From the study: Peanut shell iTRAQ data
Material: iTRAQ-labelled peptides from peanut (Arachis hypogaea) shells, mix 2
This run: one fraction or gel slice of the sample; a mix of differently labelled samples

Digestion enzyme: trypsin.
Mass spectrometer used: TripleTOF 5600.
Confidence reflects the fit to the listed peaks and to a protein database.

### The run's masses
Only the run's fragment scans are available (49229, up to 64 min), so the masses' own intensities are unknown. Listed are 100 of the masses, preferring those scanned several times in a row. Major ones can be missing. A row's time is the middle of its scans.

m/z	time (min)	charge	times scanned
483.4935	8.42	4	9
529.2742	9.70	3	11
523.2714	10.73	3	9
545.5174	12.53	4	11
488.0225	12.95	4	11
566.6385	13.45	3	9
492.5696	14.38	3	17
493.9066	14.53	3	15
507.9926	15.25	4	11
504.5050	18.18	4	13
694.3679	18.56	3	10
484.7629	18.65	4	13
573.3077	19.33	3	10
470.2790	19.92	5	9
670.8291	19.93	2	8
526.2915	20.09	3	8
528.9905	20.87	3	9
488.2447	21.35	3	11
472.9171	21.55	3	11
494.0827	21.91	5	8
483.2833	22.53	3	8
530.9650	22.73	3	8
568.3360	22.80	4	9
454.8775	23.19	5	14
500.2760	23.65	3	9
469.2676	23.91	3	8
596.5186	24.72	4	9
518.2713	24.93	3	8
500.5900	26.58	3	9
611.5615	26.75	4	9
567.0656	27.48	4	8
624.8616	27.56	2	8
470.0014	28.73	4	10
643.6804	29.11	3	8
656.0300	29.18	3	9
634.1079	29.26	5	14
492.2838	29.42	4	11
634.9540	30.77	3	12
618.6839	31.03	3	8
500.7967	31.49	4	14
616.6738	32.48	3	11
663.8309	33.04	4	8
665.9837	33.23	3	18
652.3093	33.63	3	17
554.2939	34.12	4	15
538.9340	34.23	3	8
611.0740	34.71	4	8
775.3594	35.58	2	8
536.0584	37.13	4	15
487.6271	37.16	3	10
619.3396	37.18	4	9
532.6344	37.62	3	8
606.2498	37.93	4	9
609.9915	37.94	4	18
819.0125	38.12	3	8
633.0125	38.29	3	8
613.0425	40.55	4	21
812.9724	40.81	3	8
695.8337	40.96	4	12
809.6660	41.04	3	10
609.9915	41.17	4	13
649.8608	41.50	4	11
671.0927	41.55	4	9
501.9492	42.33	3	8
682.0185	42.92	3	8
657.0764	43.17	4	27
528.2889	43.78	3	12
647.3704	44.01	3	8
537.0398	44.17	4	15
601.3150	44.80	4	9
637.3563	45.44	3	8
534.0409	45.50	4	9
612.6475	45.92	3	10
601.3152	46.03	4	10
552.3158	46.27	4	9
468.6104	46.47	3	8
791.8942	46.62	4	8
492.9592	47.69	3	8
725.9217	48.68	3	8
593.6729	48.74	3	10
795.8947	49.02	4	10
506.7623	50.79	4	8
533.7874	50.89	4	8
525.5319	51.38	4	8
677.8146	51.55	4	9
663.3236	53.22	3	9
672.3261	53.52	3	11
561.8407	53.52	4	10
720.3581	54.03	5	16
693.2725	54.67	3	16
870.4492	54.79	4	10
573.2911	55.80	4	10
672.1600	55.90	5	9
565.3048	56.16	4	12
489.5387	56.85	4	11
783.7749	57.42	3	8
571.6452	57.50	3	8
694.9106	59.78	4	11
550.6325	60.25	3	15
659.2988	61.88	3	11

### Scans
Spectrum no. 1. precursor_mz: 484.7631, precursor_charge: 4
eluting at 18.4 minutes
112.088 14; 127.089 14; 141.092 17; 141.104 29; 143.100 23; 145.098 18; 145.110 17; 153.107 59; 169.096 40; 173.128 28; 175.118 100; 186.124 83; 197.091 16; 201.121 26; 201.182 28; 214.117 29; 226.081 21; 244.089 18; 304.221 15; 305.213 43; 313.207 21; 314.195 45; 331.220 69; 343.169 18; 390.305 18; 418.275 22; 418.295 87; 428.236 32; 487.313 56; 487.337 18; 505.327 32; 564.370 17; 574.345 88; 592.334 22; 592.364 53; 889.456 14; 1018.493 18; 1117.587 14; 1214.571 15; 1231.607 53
Possible sequences:
* [+304.2054]-LSSINVENVETN[+0.9840]RR	80%
* [+304.2054]-LSSINVEN[+0.9840]VETNRR	15%
Fragment annotation (first sequence):
112.088 14 imm R-17; 127.089 14 unknown; 141.092 17 unknown; 141.104 29 unknown; 143.100 23 unknown; 145.098 18 unknown; 145.110 17 unknown; 153.107 59 unknown; 169.096 40 unknown; 173.128 28 internal SI-28; 175.118 100 y1; 186.124 83 internal NV-28; 197.091 16 unknown; 201.121 26 internal SI; 201.182 28 unknown; 214.117 29 internal NV; 226.081 21 internal EN-18; 244.089 18 internal EN; 304.221 15 unknown; 305.213 43 whole tag; 313.207 21 y2-18; 314.195 45 y2-17; 331.220 69 y2; 343.169 18 unknown; 390.305 18 a1; 418.275 22 unknown; 418.295 87 b1; 428.236 32 y3-18; 487.313 56 b2-18; 487.337 18 unknown; 505.327 32 b2; 564.370 17 a3; 574.345 88 b3-18; 592.334 22 unknown; 592.364 53 b3; 889.456 14 y7; 1018.493 18 y8; 1117.587 14 y9; 1214.571 15 y10-17; 1231.607 53 y10

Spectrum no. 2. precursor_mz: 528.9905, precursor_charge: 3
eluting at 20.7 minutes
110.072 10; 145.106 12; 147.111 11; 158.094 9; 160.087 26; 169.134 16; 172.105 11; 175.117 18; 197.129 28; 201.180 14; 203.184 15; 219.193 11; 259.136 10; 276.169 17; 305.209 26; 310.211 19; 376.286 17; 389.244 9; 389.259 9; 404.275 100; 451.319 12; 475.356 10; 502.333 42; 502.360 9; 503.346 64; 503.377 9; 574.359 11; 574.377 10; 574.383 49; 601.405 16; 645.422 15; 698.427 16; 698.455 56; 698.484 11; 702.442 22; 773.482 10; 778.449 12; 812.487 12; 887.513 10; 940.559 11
Possible sequences:
* [+304.2054]-VVAAGANPVLITR	99%
Fragment annotation:
110.072 10 unknown; 145.106 12 unknown; 147.111 11 unknown; 158.094 9 y1-17; 160.087 26 unknown; 169.134 16 internal PV-28; 172.105 11 unknown; 175.117 18 y1; 197.129 28 internal PV; 201.180 14 unknown; 203.184 15 unknown; 219.193 11 unknown; 259.136 10 y2-17; 276.169 17 y2; 305.209 26 whole tag; 310.211 19 internal PVL; 376.286 17 a1; 389.244 9 y3; 389.259 9 unknown; 404.275 100 b1; 451.319 12 unknown; 475.356 10 a2; 502.333 42 y4; 502.360 9 unknown; 503.346 64 b2; 503.377 9 unknown; 574.359 11 unknown; 574.377 10 unknown; 574.383 49 b3; 601.405 16 y5; 645.422 15 b4; 698.427 16 unknown; 698.455 56 y6; 698.484 11 unknown; 702.442 22 b5; 773.482 10 b6; 778.449 12 unknown; 812.487 12 y7; 887.513 10 b7; 940.559 11 y9

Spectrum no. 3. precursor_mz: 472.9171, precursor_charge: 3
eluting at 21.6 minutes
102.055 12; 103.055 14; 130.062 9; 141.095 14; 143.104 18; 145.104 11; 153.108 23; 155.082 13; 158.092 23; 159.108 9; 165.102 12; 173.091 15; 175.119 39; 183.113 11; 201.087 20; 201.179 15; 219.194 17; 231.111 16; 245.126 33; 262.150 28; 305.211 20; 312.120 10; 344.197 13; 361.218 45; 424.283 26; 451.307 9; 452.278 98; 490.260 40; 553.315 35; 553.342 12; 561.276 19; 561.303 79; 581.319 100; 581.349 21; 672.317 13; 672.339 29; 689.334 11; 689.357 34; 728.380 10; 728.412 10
Possible sequences:
* [+304.2054]-FEFQAEVSR	99%
Fragment annotation:
102.055 12 imm E; 103.055 14 unknown; 130.062 9 unknown; 141.095 14 unknown; 143.104 18 unknown; 145.104 11 unknown; 153.108 23 unknown; 155.082 13 unknown; 158.092 23 y1-17; 159.108 9 unknown; 165.102 12 unknown; 173.091 15 internal AE-28; 175.119 39 y1; 183.113 11 unknown; 201.087 20 internal AE; 201.179 15 unknown; 219.194 17 unknown; 231.111 16 unknown; 245.126 33 y2-17; 262.150 28 y2; 305.211 20 whole tag; 312.120 10 unknown; 344.197 13 y3-17; 361.218 45 y3; 424.283 26 a1; 451.307 9 unknown; 452.278 98 b1; 490.260 40 y4; 553.315 35 unknown; 553.342 12 unknown; 561.276 19 unknown; 561.303 79 y5; 581.319 100 b2; 581.349 21 unknown; 672.317 13 unknown; 672.339 29 y6-17; 689.334 11 unknown; 689.357 34 y6; 728.380 10 b3; 728.412 10 unknown

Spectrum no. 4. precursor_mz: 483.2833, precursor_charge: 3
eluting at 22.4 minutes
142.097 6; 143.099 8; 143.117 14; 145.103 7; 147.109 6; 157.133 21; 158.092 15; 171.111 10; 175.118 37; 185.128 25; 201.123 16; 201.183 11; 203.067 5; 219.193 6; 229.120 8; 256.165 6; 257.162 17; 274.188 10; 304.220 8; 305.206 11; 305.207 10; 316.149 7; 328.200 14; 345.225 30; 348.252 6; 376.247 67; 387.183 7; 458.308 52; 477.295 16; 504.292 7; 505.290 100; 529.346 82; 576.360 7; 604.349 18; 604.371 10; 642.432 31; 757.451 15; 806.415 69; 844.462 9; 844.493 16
Possible sequences:
* [+304.2054]-AEVSDIAIAVR	99%
Fragment annotation:
142.097 6 unknown; 143.099 8 unknown; 143.117 14 internal AV-28; 145.103 7 unknown; 147.109 6 unknown; 157.133 21 internal IA-28; 158.092 15 y1-17; 171.111 10 internal AV; 175.118 37 y1; 185.128 25 internal IA; 201.123 16 internal EV-28; 201.183 11 unknown; 203.067 5 internal SD; 219.193 6 unknown; 229.120 8 internal EV; 256.165 6 internal AIA; 257.162 17 y2-17; 274.188 10 y2; 304.220 8 unknown; 305.206 11 unknown; 305.207 10 whole tag; 316.149 7 internal EVS; 328.200 14 y3-17; 345.225 30 y3; 348.252 6 a1; 376.247 67 b1; 387.183 7 internal SDIA; 458.308 52 y4; 477.295 16 precursor-18^3; 504.292 7 unknown; 505.290 100 b2; 529.346 82 y5; 576.360 7 a3; 604.349 18 unknown; 604.371 10 b3; 642.432 31 y6; 757.451 15 y7; 806.415 69 b5; 844.462 9 unknown; 844.493 16 y8

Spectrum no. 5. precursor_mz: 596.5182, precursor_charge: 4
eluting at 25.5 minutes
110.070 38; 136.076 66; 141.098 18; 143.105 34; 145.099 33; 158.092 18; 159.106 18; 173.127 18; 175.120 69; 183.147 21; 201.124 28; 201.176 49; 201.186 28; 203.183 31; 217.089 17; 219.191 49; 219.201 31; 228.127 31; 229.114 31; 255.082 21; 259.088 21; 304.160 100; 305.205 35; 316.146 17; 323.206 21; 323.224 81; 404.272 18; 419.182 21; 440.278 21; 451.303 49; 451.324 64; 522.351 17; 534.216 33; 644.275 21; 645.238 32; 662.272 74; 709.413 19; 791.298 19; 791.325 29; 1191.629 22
Possible sequences:
* [+304.2054]-LDSLSFSYNNFEQDDER	90%
Fragment annotation:
110.070 38 unknown; 136.076 66 imm Y; 141.098 18 unknown; 143.105 34 unknown; 145.099 33 unknown; 158.092 18 y1-17; 159.106 18 unknown; 173.127 18 unknown; 175.120 69 y1; 183.147 21 unknown; 201.124 28 unknown; 201.176 49 unknown; 201.186 28 unknown; 203.183 31 unknown; 217.089 17 unknown; 219.191 49 unknown; 219.201 31 unknown; 228.127 31 unknown; 229.114 31 unknown; 255.082 21 unknown; 259.088 21 y4-17^2; 304.160 100 y2; 305.205 35 unknown; 316.146 17 internal DSL; 323.206 21 unknown; 323.224 81 unknown; 404.272 18 unknown; 419.182 21 y3; 440.278 21 unknown; 451.303 49 unknown; 451.324 64 unknown; 522.351 17 unknown; 534.216 33 y4; 644.275 21 y5-18; 645.238 32 y5-17; 662.272 74 y5; 709.413 19 unknown; 791.298 19 unknown; 791.325 29 y6; 1191.629 22 unknown

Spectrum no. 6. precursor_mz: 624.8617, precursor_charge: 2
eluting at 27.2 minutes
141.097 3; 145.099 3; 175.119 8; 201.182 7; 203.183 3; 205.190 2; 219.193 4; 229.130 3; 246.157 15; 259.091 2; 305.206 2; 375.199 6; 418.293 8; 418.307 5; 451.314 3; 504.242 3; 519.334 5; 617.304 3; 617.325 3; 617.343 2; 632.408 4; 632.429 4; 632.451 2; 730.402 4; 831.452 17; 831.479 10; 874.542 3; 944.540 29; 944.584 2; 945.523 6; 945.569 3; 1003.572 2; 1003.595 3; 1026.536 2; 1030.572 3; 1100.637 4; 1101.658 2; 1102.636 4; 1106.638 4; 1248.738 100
Possible sequences:
* [+304.2054]-LTIIEEAR	99%
Fragment annotation:
141.097 3 unknown; 145.099 3 unknown; 175.119 8 y1; 201.182 7 unknown; 203.183 3 unknown; 205.190 2 unknown; 219.193 4 unknown; 229.130 3 y2-17; 246.157 15 y2; 259.091 2 unknown; 305.206 2 unknown; 375.199 6 y3; 418.293 8 b1; 418.307 5 unknown; 451.314 3 unknown; 504.242 3 y4; 519.334 5 b2; 617.304 3 unknown; 617.325 3 y5; 617.343 2 unknown; 632.408 4 unknown; 632.429 4 b3; 632.451 2 unknown; 730.402 4 y6; 831.452 17 y7; 831.479 10 unknown; 874.542 3 b5; 944.540 29 unknown; 944.584 2 unknown; 945.523 6 unknown; 945.569 3 unknown; 1003.572 2 unknown; 1003.595 3 b6; 1026.536 2 unknown; 1030.572 3 unknown; 1100.637 4 unknown; 1101.658 2 unknown; 1102.636 4 unknown; 1106.638 4 unknown; 1248.738 100 precursor

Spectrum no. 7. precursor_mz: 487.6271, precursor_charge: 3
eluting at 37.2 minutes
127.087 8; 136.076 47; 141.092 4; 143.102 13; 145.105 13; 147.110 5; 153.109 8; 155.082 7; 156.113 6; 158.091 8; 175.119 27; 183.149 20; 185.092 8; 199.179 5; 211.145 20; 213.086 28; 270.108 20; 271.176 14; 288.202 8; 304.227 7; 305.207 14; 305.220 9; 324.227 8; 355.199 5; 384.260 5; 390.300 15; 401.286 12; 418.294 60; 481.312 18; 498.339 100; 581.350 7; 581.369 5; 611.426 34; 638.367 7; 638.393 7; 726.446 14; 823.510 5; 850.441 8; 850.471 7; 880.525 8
Possible sequences:
* [+304.2054]-IYGPDIPLLR	99%
Fragment annotation:
127.087 8 internal GP-28; 136.076 47 imm Y; 141.092 4 unknown; 143.102 13 unknown; 145.105 13 unknown; 147.110 5 unknown; 153.109 8 unknown; 155.082 7 internal GP; 156.113 6 unknown; 158.091 8 y1-17; 175.119 27 y1; 183.149 20 internal IP-28; 185.092 8 internal PD-28; 199.179 5 unknown; 211.145 20 internal IP; 213.086 28 internal PD; 270.108 20 internal GPD; 271.176 14 y2-17; 288.202 8 y2; 304.227 7 unknown; 305.207 14 unknown; 305.220 9 unknown; 324.227 8 internal IPL; 355.199 5 unknown; 384.260 5 y3-17; 390.300 15 a1; 401.286 12 y3; 418.294 60 b1; 481.312 18 y4-17; 498.339 100 y4; 581.350 7 unknown; 581.369 5 b2; 611.426 34 y5; 638.367 7 unknown; 638.393 7 b3; 726.446 14 y6; 823.510 5 y7; 850.441 8 unknown; 850.471 7 b5; 880.525 8 y8

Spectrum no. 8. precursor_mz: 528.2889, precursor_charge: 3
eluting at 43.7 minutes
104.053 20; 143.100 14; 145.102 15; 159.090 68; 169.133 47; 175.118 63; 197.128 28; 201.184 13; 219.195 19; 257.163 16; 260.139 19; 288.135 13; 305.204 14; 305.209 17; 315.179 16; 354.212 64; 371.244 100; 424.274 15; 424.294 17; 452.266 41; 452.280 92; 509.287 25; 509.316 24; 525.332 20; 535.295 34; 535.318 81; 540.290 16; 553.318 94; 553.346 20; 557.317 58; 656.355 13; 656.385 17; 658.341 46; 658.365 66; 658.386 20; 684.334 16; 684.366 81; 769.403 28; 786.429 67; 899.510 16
Possible sequences:
* [+304.2054]-FTMLQTWPVR	99%
Fragment annotation:
104.053 20 imm M; 143.100 14 unknown; 145.102 15 unknown; 159.090 68 imm W; 169.133 47 internal PV-28; 175.118 63 y1; 197.128 28 internal PV; 201.184 13 unknown; 219.195 19 unknown; 257.163 16 y2-17; 260.139 19 internal TW-28; 288.135 13 internal TW; 305.204 14 unknown; 305.209 17 whole tag; 315.179 16 unknown; 354.212 64 y3-17; 371.244 100 y3; 424.274 15 unknown; 424.294 17 a1; 452.266 41 unknown; 452.280 92 b1; 509.287 25 unknown; 509.316 24 unknown; 525.332 20 a2; 535.295 34 unknown; 535.318 81 b2-18; 540.290 16 y4-17; 553.318 94 b2; 553.346 20 unknown; 557.317 58 y4; 656.355 13 unknown; 656.385 17 a3; 658.341 46 unknown; 658.365 66 y5; 658.386 20 unknown; 684.334 16 unknown; 684.366 81 b3; 769.403 28 y6-17; 786.429 67 y6; 899.510 16 y7

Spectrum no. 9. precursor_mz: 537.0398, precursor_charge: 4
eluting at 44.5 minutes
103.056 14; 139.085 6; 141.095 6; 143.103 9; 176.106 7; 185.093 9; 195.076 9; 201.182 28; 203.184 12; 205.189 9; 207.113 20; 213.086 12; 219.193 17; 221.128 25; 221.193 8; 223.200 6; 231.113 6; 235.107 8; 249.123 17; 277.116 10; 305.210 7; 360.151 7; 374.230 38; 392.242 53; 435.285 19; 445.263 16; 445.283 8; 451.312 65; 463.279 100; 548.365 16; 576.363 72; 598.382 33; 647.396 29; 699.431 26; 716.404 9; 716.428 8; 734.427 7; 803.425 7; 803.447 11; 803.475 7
Possible sequences:
* [+304.2054]-SALASSFETTFTFK[+304.2054]	99%
Fragment annotation:
103.056 14 unknown; 139.085 6 unknown; 141.095 6 unknown; 143.103 9 unknown; 176.106 7 unknown; 185.093 9 unknown; 195.076 9 unknown; 201.182 28 unknown; 203.184 12 unknown; 205.189 9 unknown; 207.113 20 internal SF-28; 213.086 12 unknown; 219.193 17 unknown; 221.128 25 internal TF-28; 221.193 8 unknown; 223.200 6 unknown; 231.113 6 internal TF-18; 235.107 8 internal SF; 249.123 17 internal TF; 277.116 10 internal FE; 305.210 7 whole tag; 360.151 7 unknown; 374.230 38 unknown; 392.242 53 b1; 435.285 19 a2; 445.263 16 b2-18; 445.283 8 unknown; 451.312 65 y1; 463.279 100 b2; 548.365 16 a3; 576.363 72 b3; 598.382 33 y2; 647.396 29 b4; 699.431 26 y3; 716.404 9 unknown; 716.428 8 b5-18; 734.427 7 b5; 803.425 7 unknown; 803.447 11 b6-18; 803.475 7 unknown

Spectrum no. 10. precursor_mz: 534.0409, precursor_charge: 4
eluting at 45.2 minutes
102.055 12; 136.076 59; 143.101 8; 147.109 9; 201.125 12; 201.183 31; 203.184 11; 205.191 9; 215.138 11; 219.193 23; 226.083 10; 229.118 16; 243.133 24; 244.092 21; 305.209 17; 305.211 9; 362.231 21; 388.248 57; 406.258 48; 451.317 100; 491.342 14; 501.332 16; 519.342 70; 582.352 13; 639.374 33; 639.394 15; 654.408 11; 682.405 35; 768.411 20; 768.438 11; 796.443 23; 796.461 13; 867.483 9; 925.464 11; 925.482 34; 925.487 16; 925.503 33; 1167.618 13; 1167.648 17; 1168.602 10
Possible sequences:
* [+304.2054]-TLYNELEVVEGMK[+304.2054]	99%
Fragment annotation:
102.055 12 imm E; 136.076 59 imm Y; 143.101 8 unknown; 147.109 9 unknown; 201.125 12 internal EV-28; 201.183 31 unknown; 203.184 11 unknown; 205.191 9 unknown; 215.138 11 internal EL-28; 219.193 23 unknown; 226.083 10 internal NE-18; 229.118 16 internal EV; 243.133 24 internal EL; 244.092 21 internal NE; 305.209 17 unknown; 305.211 9 whole tag; 362.231 21 unknown; 388.248 57 unknown; 406.258 48 b1; 451.317 100 y1; 491.342 14 a2; 501.332 16 b2-18; 519.342 70 b2; 582.352 13 y2; 639.374 33 y3; 639.394 15 unknown; 654.408 11 a3; 682.405 35 b3; 768.411 20 y4; 768.438 11 unknown; 796.443 23 b4; 796.461 13 unknown; 867.483 9 y5; 925.464 11 unknown; 925.482 34 unknown; 925.487 16 b5; 925.503 33 unknown; 1167.618 13 b7; 1167.648 17 unknown; 1168.602 10 b7 M+1

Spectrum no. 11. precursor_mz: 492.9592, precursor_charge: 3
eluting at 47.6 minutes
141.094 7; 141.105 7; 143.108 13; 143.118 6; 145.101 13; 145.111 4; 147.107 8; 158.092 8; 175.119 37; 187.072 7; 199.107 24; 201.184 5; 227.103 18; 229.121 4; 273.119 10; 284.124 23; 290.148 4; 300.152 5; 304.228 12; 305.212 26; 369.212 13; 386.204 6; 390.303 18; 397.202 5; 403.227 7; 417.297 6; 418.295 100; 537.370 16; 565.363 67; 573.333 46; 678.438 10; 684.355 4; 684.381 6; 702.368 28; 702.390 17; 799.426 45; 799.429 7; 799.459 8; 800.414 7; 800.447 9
Possible sequences:
* [+304.2054]-IFLPEGLLDR	99%
Fragment annotation:
141.094 7 unknown; 141.105 7 unknown; 143.108 13 unknown; 143.118 6 unknown; 145.101 13 unknown; 145.111 4 unknown; 147.107 8 unknown; 158.092 8 y1-17; 175.119 37 y1; 187.072 7 internal EG; 199.107 24 internal PE-28; 201.184 5 unknown; 227.103 18 internal PE; 229.121 4 internal LD; 273.119 10 y2-17; 284.124 23 internal PEG; 290.148 4 y2; 300.152 5 internal EGL; 304.228 12 unknown; 305.212 26 whole tag; 369.212 13 unknown; 386.204 6 y3-17; 390.303 18 a1; 397.202 5 internal LPEG; 403.227 7 y3; 417.297 6 unknown; 418.295 100 b1; 537.370 16 a2; 565.363 67 b2; 573.333 46 y5; 678.438 10 b3; 684.355 4 y6-18; 684.381 6 unknown; 702.368 28 y6; 702.390 17 unknown; 799.426 45 unknown; 799.429 7 y7; 799.459 8 unknown; 800.414 7 unknown; 800.447 9 unknown

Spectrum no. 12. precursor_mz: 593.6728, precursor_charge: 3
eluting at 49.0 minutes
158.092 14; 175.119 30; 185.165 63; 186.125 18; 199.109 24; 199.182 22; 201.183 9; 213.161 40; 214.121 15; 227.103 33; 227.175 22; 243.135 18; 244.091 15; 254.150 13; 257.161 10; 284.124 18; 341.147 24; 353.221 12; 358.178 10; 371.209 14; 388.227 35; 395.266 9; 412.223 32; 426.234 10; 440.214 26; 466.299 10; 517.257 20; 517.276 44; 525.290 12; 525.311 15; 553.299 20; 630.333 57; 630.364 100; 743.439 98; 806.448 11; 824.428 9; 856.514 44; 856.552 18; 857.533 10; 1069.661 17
Possible sequences:
* LVASLPEGGVLLLENVR	99%
Fragment annotation:
158.092 14 y1-17; 175.119 30 y1; 185.165 63 a2; 186.125 18 internal NV-28; 199.109 24 internal PE-28; 199.182 22 internal LL-28; 201.183 9 unknown; 213.161 40 b2; 214.121 15 internal NV; 227.103 33 internal PE; 227.175 22 internal LL; 243.135 18 internal LE; 244.091 15 internal EN; 254.150 13 unknown; 257.161 10 y2-17; 284.124 18 internal PEG; 341.147 24 internal PEGG; 353.221 12 b4-18; 358.178 10 unknown; 371.209 14 y3-17; 388.227 35 y3; 395.266 9 unknown; 412.223 32 unknown; 426.234 10 unknown; 440.214 26 internal PEGGV; 466.299 10 b5-18; 517.257 20 unknown; 517.276 44 y4; 525.290 12 unknown; 525.311 15 unknown; 553.299 20 internal PEGGVL; 630.333 57 unknown; 630.364 100 y5; 743.439 98 y6; 806.448 11 b9-18; 824.428 9 b9; 856.514 44 y7; 856.552 18 unknown; 857.533 10 unknown; 1069.661 17 y10

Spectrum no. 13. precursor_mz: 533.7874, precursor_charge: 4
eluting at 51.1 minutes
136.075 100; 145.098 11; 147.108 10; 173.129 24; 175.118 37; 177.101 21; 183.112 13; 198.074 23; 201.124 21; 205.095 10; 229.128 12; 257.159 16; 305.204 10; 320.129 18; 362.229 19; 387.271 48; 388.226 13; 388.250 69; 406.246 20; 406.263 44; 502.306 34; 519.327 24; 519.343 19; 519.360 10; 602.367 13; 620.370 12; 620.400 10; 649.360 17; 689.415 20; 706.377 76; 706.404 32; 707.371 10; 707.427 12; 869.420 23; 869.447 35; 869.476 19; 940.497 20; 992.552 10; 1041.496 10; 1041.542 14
Possible sequences:
* [+304.2054]-TLTSLN[+0.9840]GVTAYGFDLVR	85%
* [+304.2054]-TLTSLNGVTAYGFDLVR with an M+1 precursor	10%
Fragment annotation (first sequence):
136.075 100 imm Y; 145.098 11 unknown; 147.108 10 unknown; 173.129 24 internal SL-28; 175.118 37 y1; 177.101 21 internal GF-28; 183.112 13 internal SL-18; 198.074 23 unknown; 201.124 21 internal SL; 205.095 10 internal GF; 229.128 12 unknown; 257.159 16 y2-17; 305.204 10 unknown; 320.129 18 unknown; 362.229 19 unknown; 387.271 48 y3; 388.226 13 unknown; 388.250 69 unknown; 406.246 20 unknown; 406.263 44 b1; 502.306 34 y4; 519.327 24 unknown; 519.343 19 b2; 519.360 10 unknown; 602.367 13 b3-18; 620.370 12 unknown; 620.400 10 b3; 649.360 17 y5; 689.415 20 b4-18; 706.377 76 y6; 706.404 32 unknown; 707.371 10 y6 M+1; 707.427 12 b4; 869.420 23 unknown; 869.447 35 y7; 869.476 19 unknown; 940.497 20 y8; 992.552 10 b7; 1041.496 10 unknown; 1041.542 14 y9

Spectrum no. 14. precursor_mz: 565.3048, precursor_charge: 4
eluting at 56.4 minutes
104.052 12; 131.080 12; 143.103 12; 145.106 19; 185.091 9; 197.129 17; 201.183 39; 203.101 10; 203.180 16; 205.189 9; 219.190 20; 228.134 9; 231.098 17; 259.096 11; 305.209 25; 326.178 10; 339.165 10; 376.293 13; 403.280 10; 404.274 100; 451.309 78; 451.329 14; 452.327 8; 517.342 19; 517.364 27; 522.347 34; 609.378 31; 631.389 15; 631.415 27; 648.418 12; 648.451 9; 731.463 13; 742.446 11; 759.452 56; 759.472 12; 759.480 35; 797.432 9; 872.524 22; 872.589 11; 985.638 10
Possible sequences:
* [+304.2054]-VLNQLLTEMDGMSAK[+304.2054]	99%
Fragment annotation:
104.052 12 imm M; 131.080 12 unknown; 143.103 12 unknown; 145.106 19 unknown; 185.091 9 unknown; 197.129 17 unknown; 201.183 39 unknown; 203.101 10 internal TE-28; 203.180 16 unknown; 205.189 9 unknown; 219.190 20 unknown; 228.134 9 internal LN; 231.098 17 internal TE; 259.096 11 unknown; 305.209 25 y3^2; 326.178 10 unknown; 339.165 10 unknown; 376.293 13 a1; 403.280 10 unknown; 404.274 100 b1; 451.309 78 y1; 451.329 14 unknown; 452.327 8 unknown; 517.342 19 unknown; 517.364 27 b2; 522.347 34 y2; 609.378 31 y3; 631.389 15 unknown; 631.415 27 b3; 648.418 12 unknown; 648.451 9 unknown; 731.463 13 a4; 742.446 11 b4-17; 759.452 56 unknown; 759.472 12 b4; 759.480 35 unknown; 797.432 9 y5; 872.524 22 b5; 872.589 11 unknown; 985.638 10 b6

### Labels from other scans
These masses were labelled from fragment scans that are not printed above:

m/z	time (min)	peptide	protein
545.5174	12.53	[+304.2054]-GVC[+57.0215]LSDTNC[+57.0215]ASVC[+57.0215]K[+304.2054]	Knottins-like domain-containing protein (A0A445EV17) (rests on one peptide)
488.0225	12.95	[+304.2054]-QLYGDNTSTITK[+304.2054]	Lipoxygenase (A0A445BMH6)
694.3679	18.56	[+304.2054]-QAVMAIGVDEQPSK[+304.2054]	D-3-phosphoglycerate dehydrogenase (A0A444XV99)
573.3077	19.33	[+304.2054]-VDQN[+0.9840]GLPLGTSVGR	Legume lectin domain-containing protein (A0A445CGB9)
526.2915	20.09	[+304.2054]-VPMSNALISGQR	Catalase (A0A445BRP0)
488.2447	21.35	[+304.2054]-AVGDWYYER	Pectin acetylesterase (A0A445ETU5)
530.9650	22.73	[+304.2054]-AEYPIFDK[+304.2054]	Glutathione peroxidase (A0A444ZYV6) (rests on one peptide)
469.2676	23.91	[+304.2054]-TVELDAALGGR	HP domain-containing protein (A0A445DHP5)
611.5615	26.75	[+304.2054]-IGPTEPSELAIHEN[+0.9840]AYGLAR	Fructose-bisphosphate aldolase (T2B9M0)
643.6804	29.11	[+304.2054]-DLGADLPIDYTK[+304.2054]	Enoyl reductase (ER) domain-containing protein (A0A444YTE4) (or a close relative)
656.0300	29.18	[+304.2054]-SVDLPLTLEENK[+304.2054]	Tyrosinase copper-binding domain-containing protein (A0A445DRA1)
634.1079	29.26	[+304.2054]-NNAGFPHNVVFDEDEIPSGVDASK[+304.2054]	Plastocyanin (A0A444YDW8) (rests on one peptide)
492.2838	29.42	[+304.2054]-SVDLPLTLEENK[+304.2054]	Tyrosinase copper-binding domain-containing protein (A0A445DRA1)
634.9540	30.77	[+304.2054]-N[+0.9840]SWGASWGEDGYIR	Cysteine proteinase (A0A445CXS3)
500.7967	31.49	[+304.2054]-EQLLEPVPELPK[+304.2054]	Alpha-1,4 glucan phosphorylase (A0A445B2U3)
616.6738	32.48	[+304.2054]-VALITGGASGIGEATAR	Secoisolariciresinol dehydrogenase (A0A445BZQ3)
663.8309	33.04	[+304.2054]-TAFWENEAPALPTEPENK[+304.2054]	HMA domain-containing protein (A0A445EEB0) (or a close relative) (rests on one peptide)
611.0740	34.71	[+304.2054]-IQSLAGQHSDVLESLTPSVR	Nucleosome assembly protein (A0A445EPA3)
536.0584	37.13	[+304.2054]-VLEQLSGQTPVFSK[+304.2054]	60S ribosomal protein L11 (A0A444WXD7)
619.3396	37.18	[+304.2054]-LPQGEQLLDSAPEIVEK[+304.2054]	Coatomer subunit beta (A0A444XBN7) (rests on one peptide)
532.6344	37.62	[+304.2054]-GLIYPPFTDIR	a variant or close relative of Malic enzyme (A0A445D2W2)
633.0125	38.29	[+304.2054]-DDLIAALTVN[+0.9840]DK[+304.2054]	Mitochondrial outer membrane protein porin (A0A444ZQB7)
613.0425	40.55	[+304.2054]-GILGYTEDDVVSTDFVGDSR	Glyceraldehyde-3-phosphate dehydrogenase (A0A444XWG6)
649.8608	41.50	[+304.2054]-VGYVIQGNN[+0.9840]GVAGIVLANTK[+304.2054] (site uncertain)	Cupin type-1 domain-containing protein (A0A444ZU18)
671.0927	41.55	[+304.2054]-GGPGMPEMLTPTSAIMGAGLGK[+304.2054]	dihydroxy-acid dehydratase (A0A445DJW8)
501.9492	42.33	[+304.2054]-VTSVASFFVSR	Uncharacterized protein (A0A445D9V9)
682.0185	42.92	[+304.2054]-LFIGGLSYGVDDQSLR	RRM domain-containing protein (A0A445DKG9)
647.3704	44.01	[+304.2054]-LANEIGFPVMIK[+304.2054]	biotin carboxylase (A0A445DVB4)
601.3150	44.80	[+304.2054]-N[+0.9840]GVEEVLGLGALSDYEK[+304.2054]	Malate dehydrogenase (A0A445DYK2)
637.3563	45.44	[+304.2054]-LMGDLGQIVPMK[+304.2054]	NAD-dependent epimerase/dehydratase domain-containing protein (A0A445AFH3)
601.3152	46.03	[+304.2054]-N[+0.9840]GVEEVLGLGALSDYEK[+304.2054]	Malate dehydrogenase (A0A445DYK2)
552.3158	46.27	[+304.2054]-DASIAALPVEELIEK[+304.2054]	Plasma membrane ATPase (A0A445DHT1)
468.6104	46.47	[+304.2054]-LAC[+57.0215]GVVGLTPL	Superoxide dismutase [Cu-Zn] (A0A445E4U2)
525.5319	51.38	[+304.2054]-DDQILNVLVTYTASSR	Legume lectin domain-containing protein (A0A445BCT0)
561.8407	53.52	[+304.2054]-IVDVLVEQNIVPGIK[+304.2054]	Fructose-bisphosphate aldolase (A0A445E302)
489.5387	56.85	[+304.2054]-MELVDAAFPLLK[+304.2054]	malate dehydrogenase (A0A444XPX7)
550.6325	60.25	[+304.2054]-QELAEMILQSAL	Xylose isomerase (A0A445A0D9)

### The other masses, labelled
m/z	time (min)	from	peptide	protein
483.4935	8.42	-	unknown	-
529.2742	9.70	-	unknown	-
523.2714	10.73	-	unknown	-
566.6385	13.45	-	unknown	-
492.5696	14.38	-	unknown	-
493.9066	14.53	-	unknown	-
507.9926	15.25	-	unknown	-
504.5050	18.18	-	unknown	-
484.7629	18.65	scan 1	[+304.2054]-LSSINVENVETN[+0.9840]RR (site uncertain)	Fructose-bisphosphate aldolase (T2B9M0)
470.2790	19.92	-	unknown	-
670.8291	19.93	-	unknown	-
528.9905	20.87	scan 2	[+304.2054]-VVAAGANPVLITR	RuBisCO large subunit-binding protein subunit beta (A0A445CHG7)
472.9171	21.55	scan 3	[+304.2054]-FEFQAEVSR	Endoplasmin homolog (A0A445CCH7)
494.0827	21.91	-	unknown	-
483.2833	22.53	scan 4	[+304.2054]-AEVSDIAIAVR	Pyruvate kinase (A0A444YX87)
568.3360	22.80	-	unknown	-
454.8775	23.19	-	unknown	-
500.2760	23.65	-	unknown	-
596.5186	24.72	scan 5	[+304.2054]-LDSLSFSYNNFEQDDER	a variant or close relative of Alpha-methyl-mannoside-specific lectin (Q70DJ5)
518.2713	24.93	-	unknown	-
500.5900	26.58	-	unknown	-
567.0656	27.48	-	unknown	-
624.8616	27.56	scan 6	[+304.2054]-LTIIEEAR	40S ribosomal protein S4 (A0A444XRT3)
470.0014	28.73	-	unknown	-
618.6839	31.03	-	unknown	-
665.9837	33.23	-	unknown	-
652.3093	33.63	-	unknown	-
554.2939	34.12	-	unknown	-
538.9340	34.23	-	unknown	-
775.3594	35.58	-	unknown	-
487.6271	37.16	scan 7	[+304.2054]-IYGPDIPLLR	Alpha-xylosidase (A0A445D029)
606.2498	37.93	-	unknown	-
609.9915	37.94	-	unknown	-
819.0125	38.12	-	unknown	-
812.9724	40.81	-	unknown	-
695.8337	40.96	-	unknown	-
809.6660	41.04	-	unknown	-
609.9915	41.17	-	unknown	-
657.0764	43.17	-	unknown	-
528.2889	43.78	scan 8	[+304.2054]-FTMLQTWPVR	V-type proton ATPase catalytic subunit A (A0A445DLJ6)
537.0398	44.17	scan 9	[+304.2054]-SALASSFETTFTFK[+304.2054]	Legume lectin domain-containing protein (A0A445CGD5)
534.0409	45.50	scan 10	[+304.2054]-TLYNELEVVEGMK[+304.2054]	Chaperonin CPN60-2 (A0A444XRR7)
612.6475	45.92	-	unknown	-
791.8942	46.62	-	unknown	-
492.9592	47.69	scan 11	[+304.2054]-IFLPEGLLDR	Chlorophyll a-b binding protein, chloroplastic (A0A444YY35)
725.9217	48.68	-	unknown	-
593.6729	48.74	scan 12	LVASLPEGGVLLLENVR	Phosphoglycerate kinase (A0A444Y0J8)
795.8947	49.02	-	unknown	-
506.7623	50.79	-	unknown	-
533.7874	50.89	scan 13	[+304.2054]-TLTSLN[+0.9840]GVTAYGFDLVR	5-methyltetrahydropteroyltriglutamate--homocysteine S-methyltransferase (A0A444YR86)
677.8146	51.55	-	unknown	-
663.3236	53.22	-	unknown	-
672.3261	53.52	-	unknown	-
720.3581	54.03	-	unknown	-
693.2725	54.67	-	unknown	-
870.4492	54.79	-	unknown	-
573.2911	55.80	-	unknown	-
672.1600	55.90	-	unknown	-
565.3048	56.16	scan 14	[+304.2054]-VLNQLLTEMDGMSAK[+304.2054]	Cell division cycle protein 48 (A0A445AAD7)
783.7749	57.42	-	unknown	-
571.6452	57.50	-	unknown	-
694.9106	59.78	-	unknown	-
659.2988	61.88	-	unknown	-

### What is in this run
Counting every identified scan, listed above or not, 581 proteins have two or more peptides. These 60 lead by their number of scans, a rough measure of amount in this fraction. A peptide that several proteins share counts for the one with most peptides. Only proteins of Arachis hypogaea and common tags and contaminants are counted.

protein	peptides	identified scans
Legume lectin domain-containing protein (Ahy_A09g041451, A0A445BCT0)	11	126
Glyceraldehyde-3-phosphate dehydrogenase (Ahy_B08g088981, A0A444XWG6)	6	111
Glutaredoxin-dependent peroxiredoxin (Ahy_B05g074802, Q06H32)	2	97
Legume lectin domain-containing protein (Ahy_A09g041438, A0A445BCR7)	6	96
Alpha-methyl-mannoside-specific lectin (Q70DJ5)	8	70
Lipoxygenase (Ahy_A09g045482, A0A445BMH6)	15	68
Uncharacterized protein (DS421_19g665770, A0A6B9VBK0)	2	55
Catalase (Ahy_A08g037744, A0A445BRP0)	12	54
Triosephosphate isomerase (Ahy_A08g039181, A0A445BVJ1)	8	50
Legume lectin domain-containing protein (Ahy_A07g036498, A0A445CGD5)	3	48
Lactoylglutathione lyase (Ahy_A04g021207, A0A445DJL0)	3	46
V-type proton ATPase catalytic subunit A (Ahy_A04g021649, A0A445DLJ6)	9	44
Cysteine proteinase (Ahy_A06g030910, A0A445CXS3)	6	44
ATP synthase subunit beta (Ahy_B09g099922, A0A444XW75)	6	43
Peptidyl-prolyl cis-trans isomerase (DS421_19g664410, A0A6B9VF68)	8	40
glyoxylate reductase (NADP(+)) (Ahy_B09g094879, A0A444XCB6)	3	39
Enoyl reductase (ER) domain-containing protein (Ahy_B06g085054, A0A444YTE4)	7	37
Fructose-bisphosphate aldolase (Ahy_A07g032979, T2B9M0)	7	35
Tyrosinase copper-binding domain-containing protein (Ahy_A03g011634, A0A445DRA1)	6	35
Xylose isomerase (Ahy_B03g064806, A0A445A0D9)	3	35
Sucrose synthase (Ahy_A01g001757, A0A445EPP4)	9	31
Actin (Ahy_A10g048551, A0A445B5F8)	9	30
Plasma membrane ATPase (Ahy_A04g020463, A0A445DHT1)	8	30
Cysteine synthase (Ahy_B04g072149, A0A444ZMJ6)	5	30
malate dehydrogenase (Ahy_B09g097821, A0A444XPX7)	6	29
5-methyltetrahydropteroyltriglutamate--homocysteine S-methyltransferase (Ahy_B06g084100, A0A444YR86)	11	28
Ribulose bisphosphate carboxylase large chain (Ahy_B02g059664, A0A445AH34)	8	28
Chaperonin CPN60-2 (Ahy_B09g098392, A0A444XRR7)	6	28
UTP--glucose-1-phosphate uridylyltransferase (Ahy_A03g011249, A0A445DQ58)	5	28
RNA helicase (Ahy_B09g095296, A0A444XDG9)	4	28
Tr-type G domain-containing protein (Ahy_B08g091358, A0A444Y212)	10	27
Malate dehydrogenase (Ahy_A03g014799, A0A445DYK2)	4	27
Malic enzyme (Ahy_A05g023259, A0A445D2W2)	9	26
60S ribosomal protein L11 (Ahy_B10g100608, A0A444WXD7)	2	26
Elongation factor 1-alpha (Ahy_A09g041498, A0A445BD10)	5	25
Fructose-bisphosphate aldolase (Ahy_A03g016351, A0A445E302)	3	25
Tubulin beta chain (Ahy_B06g079820, A0A444YG88)	6	24
Endoplasmin homolog (Ahy_A07g034704, A0A445CCH7)	5	24
Tyrosinase copper-binding domain-containing protein (Ahy_A03g010959, A0A445DP80)	5	24
glutamine--tRNA ligase (Ahy_B09g099860, A0A444XUY1)	6	23
Phosphoglycerate kinase (Ahy_B08g090732, A0A444Y0J8)	5	23
Alpha-1,4 glucan phosphorylase (Ahy_A10g047551, A0A445B2U3)	4	23
phosphopyruvate hydratase (Ahy_A06g027922, A0A445CQ67)	10	22
Cell division cycle protein 48 (Ahy_B03g068556, A0A445AAD7)	5	22
L-ascorbate peroxidase (APX, A1Z1T1)	5	22
Ribonuclease (Ahy_B03g063846, A0A444ZY78)	8	21
D-3-phosphoglycerate dehydrogenase (Ahy_B09g099960, A0A444XV99)	7	21
Kunitz-type trypsin inhibitor (Ahy_B09g095435, A0A444XDS8)	3	21
Water stress and hypersensitive response domain-containing protein (Ahy_B03g068344, A0A445A9D6)	5	20
Aldehyde dehydrogenase domain-containing protein (Ahy_B01g056972, A0A445B037)	4	20
Secoisolariciresinol dehydrogenase (Ahy_A08g040601, A0A445BZQ3)	2	20
RuBisCO large subunit-binding protein subunit beta (Ahy_A07g036958, A0A445CHG7)	7	19
Ketol-acid reductoisomerase, chloroplastic (Ahy_B02g057799, A0A445ADB6)	5	19
fructokinase (Ahy_A08g039047, A0A445BV50)	5	19
HP domain-containing protein (Ahy_A04g020442, A0A445DHP5)	3	19
Chlorophyll a-b binding protein, chloroplastic (Ahy_B05g074170, A0A444YY35)	3	19
UspA domain-containing protein (Ahy_B08g092864, A0A444Y4T5)	3	19
Luminal-binding protein (Ahy_B03g064609, A0A444ZZY1)	5	18
Methylenetetrahydrofolate reductase (Ahy_A01g003736, A0A445ETR1)	5	18
Adenosylhomocysteinase (Ahy_B03g061767, A0A444ZRU7)	4	17